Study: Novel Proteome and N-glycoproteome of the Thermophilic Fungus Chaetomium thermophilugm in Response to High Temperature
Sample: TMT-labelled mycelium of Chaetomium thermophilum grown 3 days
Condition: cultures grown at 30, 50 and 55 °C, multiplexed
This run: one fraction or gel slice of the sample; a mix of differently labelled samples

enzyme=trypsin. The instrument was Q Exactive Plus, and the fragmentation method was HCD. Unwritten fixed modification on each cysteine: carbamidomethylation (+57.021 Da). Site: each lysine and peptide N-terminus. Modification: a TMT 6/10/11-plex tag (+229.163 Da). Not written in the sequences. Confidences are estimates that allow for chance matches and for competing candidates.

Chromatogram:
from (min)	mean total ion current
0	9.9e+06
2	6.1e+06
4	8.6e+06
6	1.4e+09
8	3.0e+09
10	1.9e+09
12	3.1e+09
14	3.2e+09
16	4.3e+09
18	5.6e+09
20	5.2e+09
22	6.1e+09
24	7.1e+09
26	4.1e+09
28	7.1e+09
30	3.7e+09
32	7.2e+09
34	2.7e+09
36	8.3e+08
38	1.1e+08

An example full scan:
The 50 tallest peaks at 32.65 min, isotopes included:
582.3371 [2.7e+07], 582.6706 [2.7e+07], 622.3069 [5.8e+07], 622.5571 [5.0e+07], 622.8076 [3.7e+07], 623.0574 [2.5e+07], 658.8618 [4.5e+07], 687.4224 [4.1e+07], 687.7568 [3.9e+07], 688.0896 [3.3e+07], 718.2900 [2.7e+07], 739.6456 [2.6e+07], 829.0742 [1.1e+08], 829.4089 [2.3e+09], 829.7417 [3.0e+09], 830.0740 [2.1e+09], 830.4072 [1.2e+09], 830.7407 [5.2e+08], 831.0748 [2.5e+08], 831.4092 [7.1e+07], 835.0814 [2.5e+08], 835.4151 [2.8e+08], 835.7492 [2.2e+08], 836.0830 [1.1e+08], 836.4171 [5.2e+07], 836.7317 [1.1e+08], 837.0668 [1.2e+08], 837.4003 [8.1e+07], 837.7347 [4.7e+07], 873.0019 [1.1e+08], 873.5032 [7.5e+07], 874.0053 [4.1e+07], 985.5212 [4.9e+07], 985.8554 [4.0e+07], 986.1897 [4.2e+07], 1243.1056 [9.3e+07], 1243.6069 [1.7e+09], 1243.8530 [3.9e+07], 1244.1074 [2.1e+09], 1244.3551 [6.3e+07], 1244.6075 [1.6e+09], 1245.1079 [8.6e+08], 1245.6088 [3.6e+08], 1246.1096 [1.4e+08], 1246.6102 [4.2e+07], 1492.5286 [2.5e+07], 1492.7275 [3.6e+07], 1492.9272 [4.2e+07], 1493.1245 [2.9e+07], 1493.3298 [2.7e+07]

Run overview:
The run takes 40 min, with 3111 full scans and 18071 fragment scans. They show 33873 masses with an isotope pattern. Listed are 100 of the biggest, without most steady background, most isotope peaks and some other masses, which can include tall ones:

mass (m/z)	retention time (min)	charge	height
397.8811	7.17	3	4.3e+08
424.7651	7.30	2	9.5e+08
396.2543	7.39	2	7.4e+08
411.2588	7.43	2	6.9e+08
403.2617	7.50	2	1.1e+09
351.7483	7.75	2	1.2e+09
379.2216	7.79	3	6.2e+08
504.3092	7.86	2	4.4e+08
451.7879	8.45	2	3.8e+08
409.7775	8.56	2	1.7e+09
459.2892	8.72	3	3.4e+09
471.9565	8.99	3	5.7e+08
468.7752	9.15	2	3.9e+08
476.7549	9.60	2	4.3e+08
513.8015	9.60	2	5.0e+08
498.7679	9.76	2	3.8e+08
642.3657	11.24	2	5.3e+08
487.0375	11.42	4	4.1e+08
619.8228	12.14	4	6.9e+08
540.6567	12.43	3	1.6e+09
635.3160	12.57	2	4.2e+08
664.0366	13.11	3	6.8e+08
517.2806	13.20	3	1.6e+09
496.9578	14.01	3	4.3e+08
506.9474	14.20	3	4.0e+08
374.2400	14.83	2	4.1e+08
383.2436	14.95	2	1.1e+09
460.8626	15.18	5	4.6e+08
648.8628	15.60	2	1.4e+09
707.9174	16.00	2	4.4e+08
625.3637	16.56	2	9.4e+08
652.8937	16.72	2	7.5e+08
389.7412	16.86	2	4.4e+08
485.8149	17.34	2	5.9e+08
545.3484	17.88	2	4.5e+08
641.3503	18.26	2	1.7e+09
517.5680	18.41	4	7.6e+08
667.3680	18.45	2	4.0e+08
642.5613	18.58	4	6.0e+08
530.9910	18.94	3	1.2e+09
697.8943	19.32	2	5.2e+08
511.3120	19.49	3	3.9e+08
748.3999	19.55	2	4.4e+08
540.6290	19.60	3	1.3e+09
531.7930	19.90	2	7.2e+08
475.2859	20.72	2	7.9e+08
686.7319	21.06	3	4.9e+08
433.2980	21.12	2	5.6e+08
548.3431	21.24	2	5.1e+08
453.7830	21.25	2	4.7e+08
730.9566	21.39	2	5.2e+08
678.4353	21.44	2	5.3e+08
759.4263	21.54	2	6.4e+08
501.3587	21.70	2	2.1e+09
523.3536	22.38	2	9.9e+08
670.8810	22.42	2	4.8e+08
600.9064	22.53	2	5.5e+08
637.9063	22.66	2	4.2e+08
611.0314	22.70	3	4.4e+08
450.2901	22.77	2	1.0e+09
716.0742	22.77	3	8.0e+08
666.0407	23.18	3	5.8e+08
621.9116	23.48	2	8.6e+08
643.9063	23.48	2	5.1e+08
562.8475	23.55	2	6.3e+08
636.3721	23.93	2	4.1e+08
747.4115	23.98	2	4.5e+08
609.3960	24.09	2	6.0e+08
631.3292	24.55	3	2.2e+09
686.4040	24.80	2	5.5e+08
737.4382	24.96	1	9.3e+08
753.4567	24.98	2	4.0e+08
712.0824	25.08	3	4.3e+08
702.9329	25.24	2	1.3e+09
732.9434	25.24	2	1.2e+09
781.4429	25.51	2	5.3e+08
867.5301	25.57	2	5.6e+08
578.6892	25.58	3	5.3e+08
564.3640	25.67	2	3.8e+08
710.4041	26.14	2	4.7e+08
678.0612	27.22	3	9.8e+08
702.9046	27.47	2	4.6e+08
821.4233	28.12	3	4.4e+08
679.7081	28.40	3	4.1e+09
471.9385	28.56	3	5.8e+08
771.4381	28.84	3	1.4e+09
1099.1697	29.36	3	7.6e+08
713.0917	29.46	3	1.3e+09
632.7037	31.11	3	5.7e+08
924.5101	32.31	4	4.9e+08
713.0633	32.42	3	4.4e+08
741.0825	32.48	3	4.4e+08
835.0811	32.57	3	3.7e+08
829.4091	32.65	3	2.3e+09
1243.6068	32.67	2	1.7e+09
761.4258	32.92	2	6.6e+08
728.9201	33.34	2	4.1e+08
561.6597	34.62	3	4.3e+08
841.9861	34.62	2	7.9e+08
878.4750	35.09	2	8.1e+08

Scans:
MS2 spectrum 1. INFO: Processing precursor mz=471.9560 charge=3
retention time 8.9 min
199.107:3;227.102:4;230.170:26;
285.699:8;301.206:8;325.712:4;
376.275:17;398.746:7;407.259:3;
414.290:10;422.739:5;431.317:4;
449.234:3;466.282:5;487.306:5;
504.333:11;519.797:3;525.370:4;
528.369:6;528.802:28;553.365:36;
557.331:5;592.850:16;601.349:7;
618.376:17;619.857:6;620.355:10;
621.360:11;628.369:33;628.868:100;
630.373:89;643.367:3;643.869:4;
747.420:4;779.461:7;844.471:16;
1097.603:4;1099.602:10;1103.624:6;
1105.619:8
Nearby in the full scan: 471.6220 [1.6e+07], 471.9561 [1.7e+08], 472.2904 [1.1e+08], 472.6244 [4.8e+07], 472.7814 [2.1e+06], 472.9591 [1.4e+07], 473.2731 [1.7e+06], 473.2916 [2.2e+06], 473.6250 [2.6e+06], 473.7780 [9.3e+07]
Fragment assignments: y1 (376.28), y2 (504.33), y3 (618.38), y4 (747.42), y5 (844.47), y5++ (422.74), y7++ (557.33), b1 (301.21), b2 (414.29), b3++ (285.70), b5++ (398.75), b7++ (519.80), y2-NH3 (487.31), y3-NH3 (601.35), b3-NH3 (553.37), b4-NH3++ (325.71), b5-NH3 (779.46), precursor-NH3+++ (466.28), intact tag (230.17)
Shortlist:
- ALRPENQK (99%)

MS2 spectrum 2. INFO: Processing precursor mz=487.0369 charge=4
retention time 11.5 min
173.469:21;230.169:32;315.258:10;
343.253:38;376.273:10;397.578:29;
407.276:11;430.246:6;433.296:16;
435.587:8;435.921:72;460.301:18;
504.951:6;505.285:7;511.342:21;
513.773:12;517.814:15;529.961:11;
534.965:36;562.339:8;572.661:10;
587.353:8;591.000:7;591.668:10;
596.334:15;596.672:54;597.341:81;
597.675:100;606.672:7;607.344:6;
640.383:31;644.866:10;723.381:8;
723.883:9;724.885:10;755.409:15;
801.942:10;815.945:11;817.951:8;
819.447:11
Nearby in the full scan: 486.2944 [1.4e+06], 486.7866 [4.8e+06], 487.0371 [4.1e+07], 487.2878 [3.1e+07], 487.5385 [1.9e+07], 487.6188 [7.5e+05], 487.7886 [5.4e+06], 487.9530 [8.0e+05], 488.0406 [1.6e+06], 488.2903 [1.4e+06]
Fragment assignments: y1 (376.27), y2 (433.30), y3 (562.34), y4++ (460.30), y5++ (517.81), y6+++ (397.58), y7+++ (435.92), y10++ (801.94), y10+++ (534.97), b1 (343.25), b3 (511.34), b4 (640.38), b5 (755.41), b7++ (513.77), b9+++ (504.95), y6-NH3++ (587.35), y7-NH3++ (644.87), a1 (315.26), intact tag (230.17), b9+++ isotope (505.29)
Shortlist:
- LPAEDRDKEGK (99%)

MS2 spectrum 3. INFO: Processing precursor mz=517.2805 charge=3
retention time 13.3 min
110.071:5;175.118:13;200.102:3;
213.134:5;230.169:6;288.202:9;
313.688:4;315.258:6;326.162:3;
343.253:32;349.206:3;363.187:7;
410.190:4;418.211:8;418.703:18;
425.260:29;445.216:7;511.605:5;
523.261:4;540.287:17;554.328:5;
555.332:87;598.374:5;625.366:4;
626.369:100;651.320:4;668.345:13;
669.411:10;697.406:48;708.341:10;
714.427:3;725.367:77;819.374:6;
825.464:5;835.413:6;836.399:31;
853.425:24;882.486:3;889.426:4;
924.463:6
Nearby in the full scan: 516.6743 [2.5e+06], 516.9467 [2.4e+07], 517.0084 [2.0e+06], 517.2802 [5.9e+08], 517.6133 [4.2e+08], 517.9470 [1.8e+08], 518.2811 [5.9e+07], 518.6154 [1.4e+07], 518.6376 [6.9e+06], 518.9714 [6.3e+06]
Fragment assignments: y1 (175.12), y2 (288.20), y3 (425.26), y3++ (213.13), y4 (540.29), y5 (668.35), y6 (725.37), y6++ (363.19), y7 (853.43), y8 (924.46), b1 (343.25), b3 (555.33), b4 (626.37), b5 (697.41), b6 (825.46), b7 (882.49), y4-NH3 (523.26), y5-NH3 (651.32), y5-NH3++ (326.16), y6-NH3 (708.34), y7-H2O (835.41), y7-NH3 (836.40), y7-H2O++ (418.21), y7-NH3++ (418.70), a1 (315.26), a4 (598.37), a5 (669.41), precursor-NH3+++ (511.61), int(AQ) (200.10), imm(H) (110.07), intact tag (230.17)
Shortlist:
- LPDAAQGQDHLR (99%)

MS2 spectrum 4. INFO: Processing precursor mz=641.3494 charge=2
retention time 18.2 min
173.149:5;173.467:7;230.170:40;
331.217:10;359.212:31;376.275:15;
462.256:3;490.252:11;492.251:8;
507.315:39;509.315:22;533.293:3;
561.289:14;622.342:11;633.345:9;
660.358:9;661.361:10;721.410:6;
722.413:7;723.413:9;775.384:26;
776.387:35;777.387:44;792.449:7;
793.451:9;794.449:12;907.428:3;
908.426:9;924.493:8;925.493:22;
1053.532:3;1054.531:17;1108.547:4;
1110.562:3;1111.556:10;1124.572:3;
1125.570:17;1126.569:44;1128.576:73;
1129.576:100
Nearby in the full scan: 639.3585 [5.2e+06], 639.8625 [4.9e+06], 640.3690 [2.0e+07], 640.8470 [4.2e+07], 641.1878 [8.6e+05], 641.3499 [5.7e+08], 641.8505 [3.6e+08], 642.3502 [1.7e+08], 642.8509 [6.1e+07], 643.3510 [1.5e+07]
Fragment assignments: y1 (376.28), y2 (507.32), y3 (622.34), y4 (721.41), y5 (792.45), b1 (359.21), b2 (490.25), b3 (561.29), b4 (660.36), b5 (775.38), a1 (331.22), a3 (533.29), intact tag (230.17)
Shortlist:
- EMAVDMK (99%)

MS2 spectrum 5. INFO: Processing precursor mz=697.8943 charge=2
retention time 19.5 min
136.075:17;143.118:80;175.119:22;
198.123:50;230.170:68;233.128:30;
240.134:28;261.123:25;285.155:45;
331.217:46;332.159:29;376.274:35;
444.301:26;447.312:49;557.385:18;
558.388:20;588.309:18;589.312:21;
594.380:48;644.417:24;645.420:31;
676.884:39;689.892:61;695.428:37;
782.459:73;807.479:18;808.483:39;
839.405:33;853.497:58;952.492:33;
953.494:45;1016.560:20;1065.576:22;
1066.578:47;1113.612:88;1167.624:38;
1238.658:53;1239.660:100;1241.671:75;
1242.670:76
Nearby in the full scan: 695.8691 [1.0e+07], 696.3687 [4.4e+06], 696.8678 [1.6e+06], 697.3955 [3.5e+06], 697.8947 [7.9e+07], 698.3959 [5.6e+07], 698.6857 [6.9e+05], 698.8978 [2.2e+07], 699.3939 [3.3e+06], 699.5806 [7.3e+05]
Fragment assignments: y1 (175.12), y6 (588.31), b1 (331.22), b2 (444.30), b3 (557.39), b4 (644.42), b5 (807.48), imm(Y) (136.08), intact tag (230.17)
Shortlist:
- TILSYPASTGR (90%)

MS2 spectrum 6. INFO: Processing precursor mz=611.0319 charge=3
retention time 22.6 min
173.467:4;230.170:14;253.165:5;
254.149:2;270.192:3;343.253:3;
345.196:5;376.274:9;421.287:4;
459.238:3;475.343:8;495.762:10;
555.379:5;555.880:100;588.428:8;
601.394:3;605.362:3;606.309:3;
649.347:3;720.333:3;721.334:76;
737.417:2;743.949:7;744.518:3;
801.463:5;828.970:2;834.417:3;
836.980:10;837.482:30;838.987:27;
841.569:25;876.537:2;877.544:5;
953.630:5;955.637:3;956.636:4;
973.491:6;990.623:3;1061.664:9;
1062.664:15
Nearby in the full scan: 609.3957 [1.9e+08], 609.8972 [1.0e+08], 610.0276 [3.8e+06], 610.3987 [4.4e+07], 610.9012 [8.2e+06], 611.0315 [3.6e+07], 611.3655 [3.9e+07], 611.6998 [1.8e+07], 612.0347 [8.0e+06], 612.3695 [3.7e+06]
Fragment assignments: y1 (376.27), y2 (475.34), y3 (588.43), y5 (744.52), y6 (841.57), y6++ (421.29), y8++ (555.88), y11++ (743.95), b1 (345.20), b2 (459.24), b3 (606.31), b4 (721.33), b5 (834.42), b6++ (495.76), b6-NH3 (973.49), precursor-NH3+++ (605.36), int(PGV) (254.15), int(LR) (270.19), intact tag (230.17)
Shortlist:
- DNFDLRPGVIVK (99%)

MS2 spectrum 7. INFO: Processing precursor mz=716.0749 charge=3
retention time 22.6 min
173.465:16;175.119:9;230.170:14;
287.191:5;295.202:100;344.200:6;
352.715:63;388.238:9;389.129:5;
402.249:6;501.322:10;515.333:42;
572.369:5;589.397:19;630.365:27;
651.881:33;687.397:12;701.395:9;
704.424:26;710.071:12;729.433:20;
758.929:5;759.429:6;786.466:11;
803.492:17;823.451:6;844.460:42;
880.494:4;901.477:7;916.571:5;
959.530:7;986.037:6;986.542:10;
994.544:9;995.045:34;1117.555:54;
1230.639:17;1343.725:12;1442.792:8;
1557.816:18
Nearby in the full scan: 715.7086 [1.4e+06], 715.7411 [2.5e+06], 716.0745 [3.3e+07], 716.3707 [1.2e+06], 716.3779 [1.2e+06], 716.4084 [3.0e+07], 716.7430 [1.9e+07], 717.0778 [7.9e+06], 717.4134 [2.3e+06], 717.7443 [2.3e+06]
Fragment assignments: y1 (175.12), y3 (589.40), y3++ (295.20), y4 (704.42), y4++ (352.72), y5 (803.49), y5++ (402.25), y6 (916.57), y7++ (515.33), y10++ (651.88), y12++ (758.93), y13++ (823.45), b1 (287.19), b2 (388.24), b3 (501.32), b4 (630.37), b5 (729.43), b6 (844.46), b7 (901.48), b9 (1117.56), b10 (1230.64), b11 (1343.73), b12 (1442.79), b13 (1557.82), b15++ (986.54), y3-NH3 (572.37), y4-NH3 (687.40), y4-NH3++ (344.20), y5-NH3 (786.47), precursor-H2O+++ (710.07), int(DGTD) (389.13), intact tag (230.17), y12++ isotope (759.43)
Shortlist:
- GTIEVDGTDLIVN(+0.98)GKR (99%)

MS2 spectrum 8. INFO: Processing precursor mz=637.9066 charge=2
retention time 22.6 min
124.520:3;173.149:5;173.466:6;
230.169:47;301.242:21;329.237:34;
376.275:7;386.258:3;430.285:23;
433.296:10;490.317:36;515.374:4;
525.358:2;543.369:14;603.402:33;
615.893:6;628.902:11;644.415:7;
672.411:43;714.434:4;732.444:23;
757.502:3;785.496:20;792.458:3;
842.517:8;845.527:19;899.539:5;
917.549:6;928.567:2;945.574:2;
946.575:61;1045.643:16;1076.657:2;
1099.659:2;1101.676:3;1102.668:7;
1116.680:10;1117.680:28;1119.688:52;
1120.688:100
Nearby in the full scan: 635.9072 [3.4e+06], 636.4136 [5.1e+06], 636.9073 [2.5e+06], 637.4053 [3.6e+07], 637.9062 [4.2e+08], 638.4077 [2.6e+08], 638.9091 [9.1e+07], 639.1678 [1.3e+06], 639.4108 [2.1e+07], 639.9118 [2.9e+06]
Fragment assignments: y1 (376.28), y2 (433.30), y3 (490.32), y4 (603.40), y5 (732.44), y6 (845.53), y7 (946.58), b1 (329.24), b2 (430.29), b3 (543.37), b4 (672.41), b5 (785.50), b6 (842.52), b7 (899.54), y5-H2O (714.43), y7-H2O (928.57), b3-H2O (525.36), a1 (301.24), a3 (515.37), a4 (644.42), a5 (757.50), precursor-H2O++ (628.90), intact tag (230.17)
Shortlist:
- VTLELGGK (99%)

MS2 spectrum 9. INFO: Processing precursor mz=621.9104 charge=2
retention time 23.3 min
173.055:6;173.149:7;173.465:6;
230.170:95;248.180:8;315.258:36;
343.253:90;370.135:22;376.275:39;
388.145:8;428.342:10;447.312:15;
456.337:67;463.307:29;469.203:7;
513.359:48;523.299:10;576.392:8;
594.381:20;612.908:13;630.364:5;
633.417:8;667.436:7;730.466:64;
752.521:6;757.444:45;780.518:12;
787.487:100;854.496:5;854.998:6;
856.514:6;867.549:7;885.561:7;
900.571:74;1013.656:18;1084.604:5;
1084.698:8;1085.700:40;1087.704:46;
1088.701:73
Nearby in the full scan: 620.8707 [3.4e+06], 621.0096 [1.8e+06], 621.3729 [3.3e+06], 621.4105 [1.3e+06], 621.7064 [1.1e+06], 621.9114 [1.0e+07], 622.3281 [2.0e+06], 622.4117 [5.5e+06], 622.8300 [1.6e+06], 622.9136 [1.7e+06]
Fragment assignments: y1 (376.28), y2 (463.31), y3 (576.39), y4 (633.42), y5 (730.47), y6 (787.49), y7 (900.57), b1 (343.25), b2 (456.34), b3 (513.36), b5 (667.44), b6 (780.52), b7 (867.55), a1 (315.26), a2 (428.34), a6 (752.52), precursor-H2O++ (612.91), intact tag (230.17)
Shortlist:
- LLGPGLSK (99%)

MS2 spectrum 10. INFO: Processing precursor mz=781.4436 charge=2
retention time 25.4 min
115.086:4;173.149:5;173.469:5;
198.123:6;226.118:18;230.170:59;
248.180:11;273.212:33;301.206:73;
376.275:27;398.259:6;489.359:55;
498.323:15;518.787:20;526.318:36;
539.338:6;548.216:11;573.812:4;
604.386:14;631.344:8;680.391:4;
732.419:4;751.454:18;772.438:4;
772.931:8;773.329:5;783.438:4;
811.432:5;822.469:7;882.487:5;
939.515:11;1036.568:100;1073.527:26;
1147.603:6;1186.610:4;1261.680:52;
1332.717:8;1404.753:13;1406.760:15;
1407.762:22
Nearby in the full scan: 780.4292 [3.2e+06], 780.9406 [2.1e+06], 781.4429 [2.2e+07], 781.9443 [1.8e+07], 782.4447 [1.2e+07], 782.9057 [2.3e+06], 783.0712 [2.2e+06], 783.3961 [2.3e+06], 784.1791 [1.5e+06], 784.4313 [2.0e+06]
Fragment assignments: y1 (376.28), y2 (489.36), y3 (604.39), y4 (751.45), y5 (882.49), y6 (939.52), y7 (1036.57), y7++ (518.79), y9 (1261.68), y9++ (631.34), b1 (301.21), b2 (398.26), b3 (526.32), b5 (680.39), b6 (811.43), b8 (1073.53), b9 (1186.61), y8-NH3 (1147.60), y8-H2O++ (573.81), a1 (273.21), a3 (498.32), a6 (783.44), precursor-H2O++ (772.44), precursor-NH3++ (772.93), int(PQ-CO) (198.12), int(PQ) (226.12), int(PGMFD) (548.22), intact tag (230.17)
Shortlist:
- APQPGMFDLK (99%)

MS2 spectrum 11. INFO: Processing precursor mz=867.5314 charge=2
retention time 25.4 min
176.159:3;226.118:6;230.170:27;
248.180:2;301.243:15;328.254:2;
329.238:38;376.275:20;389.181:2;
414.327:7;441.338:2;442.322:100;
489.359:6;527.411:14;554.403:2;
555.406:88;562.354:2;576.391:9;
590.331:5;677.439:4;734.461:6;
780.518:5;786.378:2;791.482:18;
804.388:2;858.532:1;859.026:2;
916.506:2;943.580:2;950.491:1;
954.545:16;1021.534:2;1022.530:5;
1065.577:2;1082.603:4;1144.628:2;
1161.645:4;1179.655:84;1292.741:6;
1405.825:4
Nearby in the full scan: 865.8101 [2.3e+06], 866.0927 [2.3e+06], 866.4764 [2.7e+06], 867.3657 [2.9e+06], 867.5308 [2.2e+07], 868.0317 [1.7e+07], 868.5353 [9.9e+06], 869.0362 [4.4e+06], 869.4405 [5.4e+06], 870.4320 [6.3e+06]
Fragment assignments: y1 (376.28), y2 (489.36), y3 (576.39), y4 (677.44), y5 (734.46), y6 (791.48), y7 (954.55), y8 (1082.60), y9 (1179.66), y9++ (590.33), y10 (1292.74), y11 (1405.83), b1 (329.24), b2 (442.32), b3 (555.41), b5 (780.52), b6 (943.58), y8-NH3 (1065.58), y9-H2O (1161.65), a1 (301.24), a2 (414.33), a3 (527.41), precursor-H2O++ (858.53), int(PQ) (226.12), int(PQY) (389.18), intact tag (230.17), precursor-H2O++ isotope (859.03)
Shortlist:
- VLIPQYGGTSIK (99%)

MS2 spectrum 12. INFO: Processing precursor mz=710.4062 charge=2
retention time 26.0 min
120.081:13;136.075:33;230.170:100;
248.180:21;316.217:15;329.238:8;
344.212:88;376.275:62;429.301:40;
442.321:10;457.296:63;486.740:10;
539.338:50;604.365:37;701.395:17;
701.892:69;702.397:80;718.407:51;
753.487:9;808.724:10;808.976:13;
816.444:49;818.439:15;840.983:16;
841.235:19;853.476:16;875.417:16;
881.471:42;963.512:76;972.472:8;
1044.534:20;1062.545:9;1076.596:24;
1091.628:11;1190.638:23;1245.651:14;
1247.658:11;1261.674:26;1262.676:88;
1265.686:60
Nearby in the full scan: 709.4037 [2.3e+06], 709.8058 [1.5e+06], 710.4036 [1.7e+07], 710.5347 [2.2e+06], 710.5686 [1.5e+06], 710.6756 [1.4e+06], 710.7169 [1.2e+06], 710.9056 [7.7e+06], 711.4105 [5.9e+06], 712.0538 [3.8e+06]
Fragment assignments: y1 (376.28), y2 (539.34), y3 (702.40), y4 (816.44), y5 (963.51), y6 (1076.60), b1 (344.21), b2 (457.30), b3 (604.37), b4 (718.41), b5 (881.47), b6 (1044.53), a1 (316.22), a2 (429.30), a5 (853.48), precursor-H2O++ (701.40), precursor-NH3++ (701.89), imm(F) (120.08), imm(Y) (136.08), intact tag (230.17)
Shortlist:
- NIFNYYK (99%)

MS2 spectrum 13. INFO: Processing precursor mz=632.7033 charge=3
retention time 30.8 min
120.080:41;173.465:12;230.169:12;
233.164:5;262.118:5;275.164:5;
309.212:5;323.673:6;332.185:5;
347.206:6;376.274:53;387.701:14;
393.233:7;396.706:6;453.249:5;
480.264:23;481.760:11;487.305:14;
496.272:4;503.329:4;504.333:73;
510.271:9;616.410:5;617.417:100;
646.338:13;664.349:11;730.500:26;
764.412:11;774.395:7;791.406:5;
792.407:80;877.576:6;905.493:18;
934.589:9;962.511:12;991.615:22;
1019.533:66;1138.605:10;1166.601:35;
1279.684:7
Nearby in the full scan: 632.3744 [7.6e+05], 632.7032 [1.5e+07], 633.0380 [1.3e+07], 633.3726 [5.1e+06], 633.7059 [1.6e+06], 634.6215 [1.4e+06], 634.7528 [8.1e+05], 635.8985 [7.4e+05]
Fragment assignments: y1 (376.27), y2 (504.33), y3 (617.42), y3++ (309.21), y4 (730.50), y5 (877.58), y6 (934.59), y7 (991.62), b1 (393.23), b2 (480.26), b4 (664.35), b5 (792.41), b6 (905.49), b7 (962.51), b8 (1019.53), b9 (1166.60), b10 (1279.68), y2-NH3 (487.31), b4-H2O (646.34), b5-H2O (774.40), a5 (764.41), a9 (1138.61), int(GGF) (262.12), imm(F) (120.08), intact tag (230.17)
Shortlist:
- YSPSQIGGFILQK (99%)

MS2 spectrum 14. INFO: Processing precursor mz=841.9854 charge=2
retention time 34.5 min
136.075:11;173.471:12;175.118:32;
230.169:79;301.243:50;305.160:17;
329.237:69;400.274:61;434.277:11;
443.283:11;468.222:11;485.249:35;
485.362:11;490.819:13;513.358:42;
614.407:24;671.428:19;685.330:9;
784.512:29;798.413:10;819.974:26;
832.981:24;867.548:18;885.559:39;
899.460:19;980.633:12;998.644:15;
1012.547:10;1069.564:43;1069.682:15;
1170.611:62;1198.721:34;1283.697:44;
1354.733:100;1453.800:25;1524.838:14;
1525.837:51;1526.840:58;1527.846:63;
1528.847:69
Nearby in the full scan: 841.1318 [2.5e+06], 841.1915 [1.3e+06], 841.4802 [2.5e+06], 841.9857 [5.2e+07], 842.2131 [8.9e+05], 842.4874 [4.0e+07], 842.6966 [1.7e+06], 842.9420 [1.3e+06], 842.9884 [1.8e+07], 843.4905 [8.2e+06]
Fragment assignments: y1 (175.12), y3 (485.25), y5 (685.33), y6 (798.41), y7 (899.46), y8 (1012.55), y9 (1069.56), y10 (1170.61), y11 (1283.70), y12 (1354.73), b1 (329.24), b2 (400.27), b3 (513.36), b4 (614.41), b5 (671.43), b6 (784.51), b7 (885.56), b8 (998.64), b9 (1069.68), b10 (1198.72), y2-NH3 (305.16), y3-NH3 (468.22), b7-H2O (867.55), b8-H2O (980.63), a1 (301.24), a3 (485.36), precursor-H2O++ (832.98), imm(Y) (136.08), intact tag (230.17)
Shortlist:
- VALTGLTIAEYFR (99%)

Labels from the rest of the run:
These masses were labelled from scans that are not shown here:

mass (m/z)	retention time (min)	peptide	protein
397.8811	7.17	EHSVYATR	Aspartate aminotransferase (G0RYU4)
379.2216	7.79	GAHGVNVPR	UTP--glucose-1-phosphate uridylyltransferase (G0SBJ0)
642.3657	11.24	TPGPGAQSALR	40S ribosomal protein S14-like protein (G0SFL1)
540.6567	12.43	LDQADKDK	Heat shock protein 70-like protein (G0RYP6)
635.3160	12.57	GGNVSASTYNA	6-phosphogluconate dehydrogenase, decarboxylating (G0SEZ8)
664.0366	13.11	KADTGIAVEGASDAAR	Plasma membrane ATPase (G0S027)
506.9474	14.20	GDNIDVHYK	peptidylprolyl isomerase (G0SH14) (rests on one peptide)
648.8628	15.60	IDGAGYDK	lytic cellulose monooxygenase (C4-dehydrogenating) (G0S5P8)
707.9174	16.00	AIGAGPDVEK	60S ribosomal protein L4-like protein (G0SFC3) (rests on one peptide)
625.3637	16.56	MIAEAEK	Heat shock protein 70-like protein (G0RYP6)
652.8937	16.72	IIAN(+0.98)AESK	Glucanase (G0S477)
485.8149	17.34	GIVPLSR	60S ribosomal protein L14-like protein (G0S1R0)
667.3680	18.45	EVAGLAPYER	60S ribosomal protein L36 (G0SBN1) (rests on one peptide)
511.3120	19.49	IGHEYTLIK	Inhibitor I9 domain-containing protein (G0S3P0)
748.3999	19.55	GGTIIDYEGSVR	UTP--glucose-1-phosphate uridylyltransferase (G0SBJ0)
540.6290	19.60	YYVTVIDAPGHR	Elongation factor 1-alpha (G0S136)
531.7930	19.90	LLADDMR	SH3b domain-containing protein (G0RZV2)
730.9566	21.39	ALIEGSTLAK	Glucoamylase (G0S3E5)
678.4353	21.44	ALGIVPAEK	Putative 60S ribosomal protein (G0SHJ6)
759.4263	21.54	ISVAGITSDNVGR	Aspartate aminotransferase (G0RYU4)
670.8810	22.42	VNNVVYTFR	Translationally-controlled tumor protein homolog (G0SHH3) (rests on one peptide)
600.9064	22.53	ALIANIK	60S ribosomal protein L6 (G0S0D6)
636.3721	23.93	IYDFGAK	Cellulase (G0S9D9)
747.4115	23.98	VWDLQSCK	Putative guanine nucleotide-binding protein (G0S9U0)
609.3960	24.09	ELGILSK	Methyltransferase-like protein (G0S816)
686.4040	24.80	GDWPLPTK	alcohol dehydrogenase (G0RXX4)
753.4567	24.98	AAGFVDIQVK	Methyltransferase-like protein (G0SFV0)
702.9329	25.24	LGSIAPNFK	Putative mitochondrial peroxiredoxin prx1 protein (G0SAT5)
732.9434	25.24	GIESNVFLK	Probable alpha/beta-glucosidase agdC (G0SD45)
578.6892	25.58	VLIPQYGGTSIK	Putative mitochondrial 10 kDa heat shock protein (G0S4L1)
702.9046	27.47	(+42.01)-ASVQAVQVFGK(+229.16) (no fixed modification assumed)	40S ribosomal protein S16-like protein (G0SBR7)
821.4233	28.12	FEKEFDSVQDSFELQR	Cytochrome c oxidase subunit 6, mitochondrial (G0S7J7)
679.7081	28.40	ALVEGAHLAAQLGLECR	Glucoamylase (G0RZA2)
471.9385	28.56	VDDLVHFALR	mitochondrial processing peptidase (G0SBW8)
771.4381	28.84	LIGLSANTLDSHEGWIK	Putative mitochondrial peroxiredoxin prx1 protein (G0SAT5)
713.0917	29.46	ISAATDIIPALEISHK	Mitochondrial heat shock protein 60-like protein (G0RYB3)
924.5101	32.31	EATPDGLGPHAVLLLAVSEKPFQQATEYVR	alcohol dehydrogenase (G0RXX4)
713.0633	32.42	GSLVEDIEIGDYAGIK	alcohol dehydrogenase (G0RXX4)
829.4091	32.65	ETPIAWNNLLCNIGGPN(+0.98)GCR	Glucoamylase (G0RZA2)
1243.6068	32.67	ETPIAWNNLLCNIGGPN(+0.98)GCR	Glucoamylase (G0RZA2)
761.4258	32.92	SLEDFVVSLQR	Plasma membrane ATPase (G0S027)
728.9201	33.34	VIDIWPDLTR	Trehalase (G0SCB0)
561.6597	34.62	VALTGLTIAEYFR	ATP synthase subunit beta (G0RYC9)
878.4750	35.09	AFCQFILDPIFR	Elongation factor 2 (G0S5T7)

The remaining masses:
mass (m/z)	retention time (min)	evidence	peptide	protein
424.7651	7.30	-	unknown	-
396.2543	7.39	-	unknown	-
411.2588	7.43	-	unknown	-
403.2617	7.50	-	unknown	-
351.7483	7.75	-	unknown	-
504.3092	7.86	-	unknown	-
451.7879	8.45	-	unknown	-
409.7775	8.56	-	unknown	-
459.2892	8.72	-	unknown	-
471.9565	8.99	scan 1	ALRPENQK	Ketol-acid reductoisomerase, mitochondrial (G0SDG3)
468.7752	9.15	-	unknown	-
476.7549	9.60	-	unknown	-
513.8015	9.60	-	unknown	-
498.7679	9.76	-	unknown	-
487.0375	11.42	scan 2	LPAEDRDKEGK	Elongation factor 2 (G0S5T7)
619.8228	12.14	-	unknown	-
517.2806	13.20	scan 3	LPDAAQGQDHLR	Peroxidase (G0SBM7)
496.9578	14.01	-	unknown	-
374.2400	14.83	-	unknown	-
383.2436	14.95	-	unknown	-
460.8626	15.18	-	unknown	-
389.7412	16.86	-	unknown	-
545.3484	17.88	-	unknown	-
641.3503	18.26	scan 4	EMAVDMK	Putative woronin body protein (G0S1L2)
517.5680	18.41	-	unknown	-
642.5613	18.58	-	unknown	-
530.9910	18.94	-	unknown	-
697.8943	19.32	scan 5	TILSYPASTGR	Putative mitochondrial peroxiredoxin prx1 protein (G0SAT5)
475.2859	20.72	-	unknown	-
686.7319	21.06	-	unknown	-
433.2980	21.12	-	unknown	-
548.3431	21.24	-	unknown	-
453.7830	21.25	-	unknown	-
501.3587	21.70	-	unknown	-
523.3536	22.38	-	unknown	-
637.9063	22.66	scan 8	VTLELGGK	aldehyde dehydrogenase (NAD(+)) (G0RYG1)
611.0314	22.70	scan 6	DNFDLRPGVIVK	S-adenosylmethionine synthase (G0S098)
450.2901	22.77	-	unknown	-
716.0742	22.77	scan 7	GTIEVDGTDLIVN(+0.98)GKR	Glyceraldehyde-3-phosphate dehydrogenase (G0RXZ8)
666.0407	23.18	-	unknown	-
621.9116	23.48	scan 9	LLGPGLSK	Ribosomal protein (G0S4Z9)
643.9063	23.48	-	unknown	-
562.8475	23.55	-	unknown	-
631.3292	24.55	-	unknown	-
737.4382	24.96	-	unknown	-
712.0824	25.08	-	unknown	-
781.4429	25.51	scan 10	APQPGMFDLK	Putative fatty acid binding protein (G0S8K5)
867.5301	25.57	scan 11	VLIPQYGGTSIK	Putative mitochondrial 10 kDa heat shock protein (G0S4L1)
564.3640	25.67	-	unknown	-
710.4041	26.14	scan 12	NIFNYYK	Transaldolase (G0S1F6)
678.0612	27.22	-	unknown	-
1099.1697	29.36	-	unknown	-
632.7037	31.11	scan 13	YSPSQIGGFILQK	Iron-sulfur cluster biogenesis chaperone, mitochondrial (G0S5V3)
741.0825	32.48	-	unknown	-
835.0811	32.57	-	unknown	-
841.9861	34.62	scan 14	VALTGLTIAEYFR	ATP synthase subunit beta (G0RYC9)

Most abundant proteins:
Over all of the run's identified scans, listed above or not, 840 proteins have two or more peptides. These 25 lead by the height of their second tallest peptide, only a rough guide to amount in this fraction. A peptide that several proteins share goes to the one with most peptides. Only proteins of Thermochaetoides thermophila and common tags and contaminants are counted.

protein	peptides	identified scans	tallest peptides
Glucoamylase (CTHT_0002240, G0RZA2, Chaetomium thermophilum)	23	84	4.1e+09 2.3e+09 1.7e+08
Putative mitochondrial peroxiredoxin prx1 protein (CTHT_0047710, G0SAT5, Chaetomium thermophilum)	4	13	1.4e+09 1.3e+09 5.2e+08
Heat shock protein 70-like protein (CTHT_0007430, G0RYP6, Chaetomium thermophilum)	13	24	1.6e+09 9.4e+08 9.8e+07
Plasma membrane ATPase (CTHT_0008510, G0S027, Chaetomium thermophilum)	6	19	6.8e+08 6.6e+08 2.0e+08
alcohol dehydrogenase (CTHT_0004620, G0RXX4, Chaetomium thermophilum)	6	30	5.5e+08 4.9e+08 4.4e+08
UTP--glucose-1-phosphate uridylyltransferase (CTHT_0053750, G0SBJ0, Chaetomium thermophilum)	5	9	6.2e+08 4.4e+08 2.8e+08
Aspartate aminotransferase (CTHT_0000600, G0RYU4, Chaetomium thermophilum)	5	12	6.4e+08 4.3e+08 2.9e+08
Elongation factor 2 (CTHT_0033570, G0S5T7, Chaetomium thermophilum)	10	24	8.1e+08 4.1e+08 1.7e+08
Iron-sulfur cluster biogenesis chaperone, mitochondrial (CTHT_0033740, G0S5V3, Chaetomium thermophilum)	7	16	5.7e+08 3.9e+08 1.9e+08
mitochondrial processing peptidase (CTHT_0055060, G0SBW8, Chaetomium thermophilum)	4	8	5.8e+08 3.2e+08 4.8e+06
60S ribosomal protein L14-like protein (CTHT_0014490, G0S1R0, Chaetomium thermophilum)	3	8	5.9e+08 3.2e+08 1.0e+07
Peroxidase (CTHT_0054130, G0SBM7, Chaetomium thermophilum)	7	23	1.6e+09 3.0e+08 6.3e+07
coproporphyrinogen oxidase (CTHT_0005000, G0RY10, Chaetomium thermophilum)	4	21	3.2e+08 3.0e+08 3.7e+07
Fructose-1,6-bisphosphatase (CTHT_0042460, G0SAJ0, Chaetomium thermophilum)	4	10	3.6e+08 3.0e+08 2.2e+06
Glucanase (CTHT_0031000, G0S477, Chaetomium thermophilum)	15	28	7.5e+08 2.7e+08 1.3e+08
aldehyde dehydrogenase (NAD(+)) (CTHT_0006570, G0RYG1, Chaetomium thermophilum)	9	16	4.2e+08 2.7e+08 8.1e+07
Heat shock protein hsp90-like protein (CTHT_0068330, G0SH15, Chaetomium thermophilum)	7	13	7.6e+08 2.7e+08 2.5e+08
40S ribosomal protein S16-like protein (CTHT_0054540, G0SBR7, Chaetomium thermophilum)	4	6	4.6e+08 2.6e+08 8.4e+06
Mitochondrial heat shock protein 60-like protein (CTHT_0006080, G0RYB3, Chaetomium thermophilum)	14	39	1.3e+09 2.5e+08 7.4e+07
Elongation factor 1-alpha (CTHT_0012210, G0S136, Chaetomium thermophilum)	11	20	1.3e+09 2.3e+08 1.7e+08
6-phosphogluconate dehydrogenase, decarboxylating (CTHT_0060270, G0SEZ8, Chaetomium thermophilum)	7	9	4.2e+08 2.3e+08 5.4e+07
Glyceraldehyde-3-phosphate dehydrogenase (CTHT_0004880, G0RXZ8, Chaetomium thermophilum)	8	13	8.0e+08 2.2e+08 1.9e+07
Calnexin-like protein (CTHT_0053590, G0SBH4, Chaetomium thermophilum)	7	13	2.2e+08 2.2e+08 2.6e+07
Pyruvate carboxylase (CTHT_0073000, G0SHQ5, Chaetomium thermophilum)	9	13	2.7e+08 1.8e+08 1.5e+08
Argininosuccinate synthase (CTHT_0016030, G0S254, Chaetomium thermophilum)	6	11	3.6e+08 1.8e+08 1.8e+07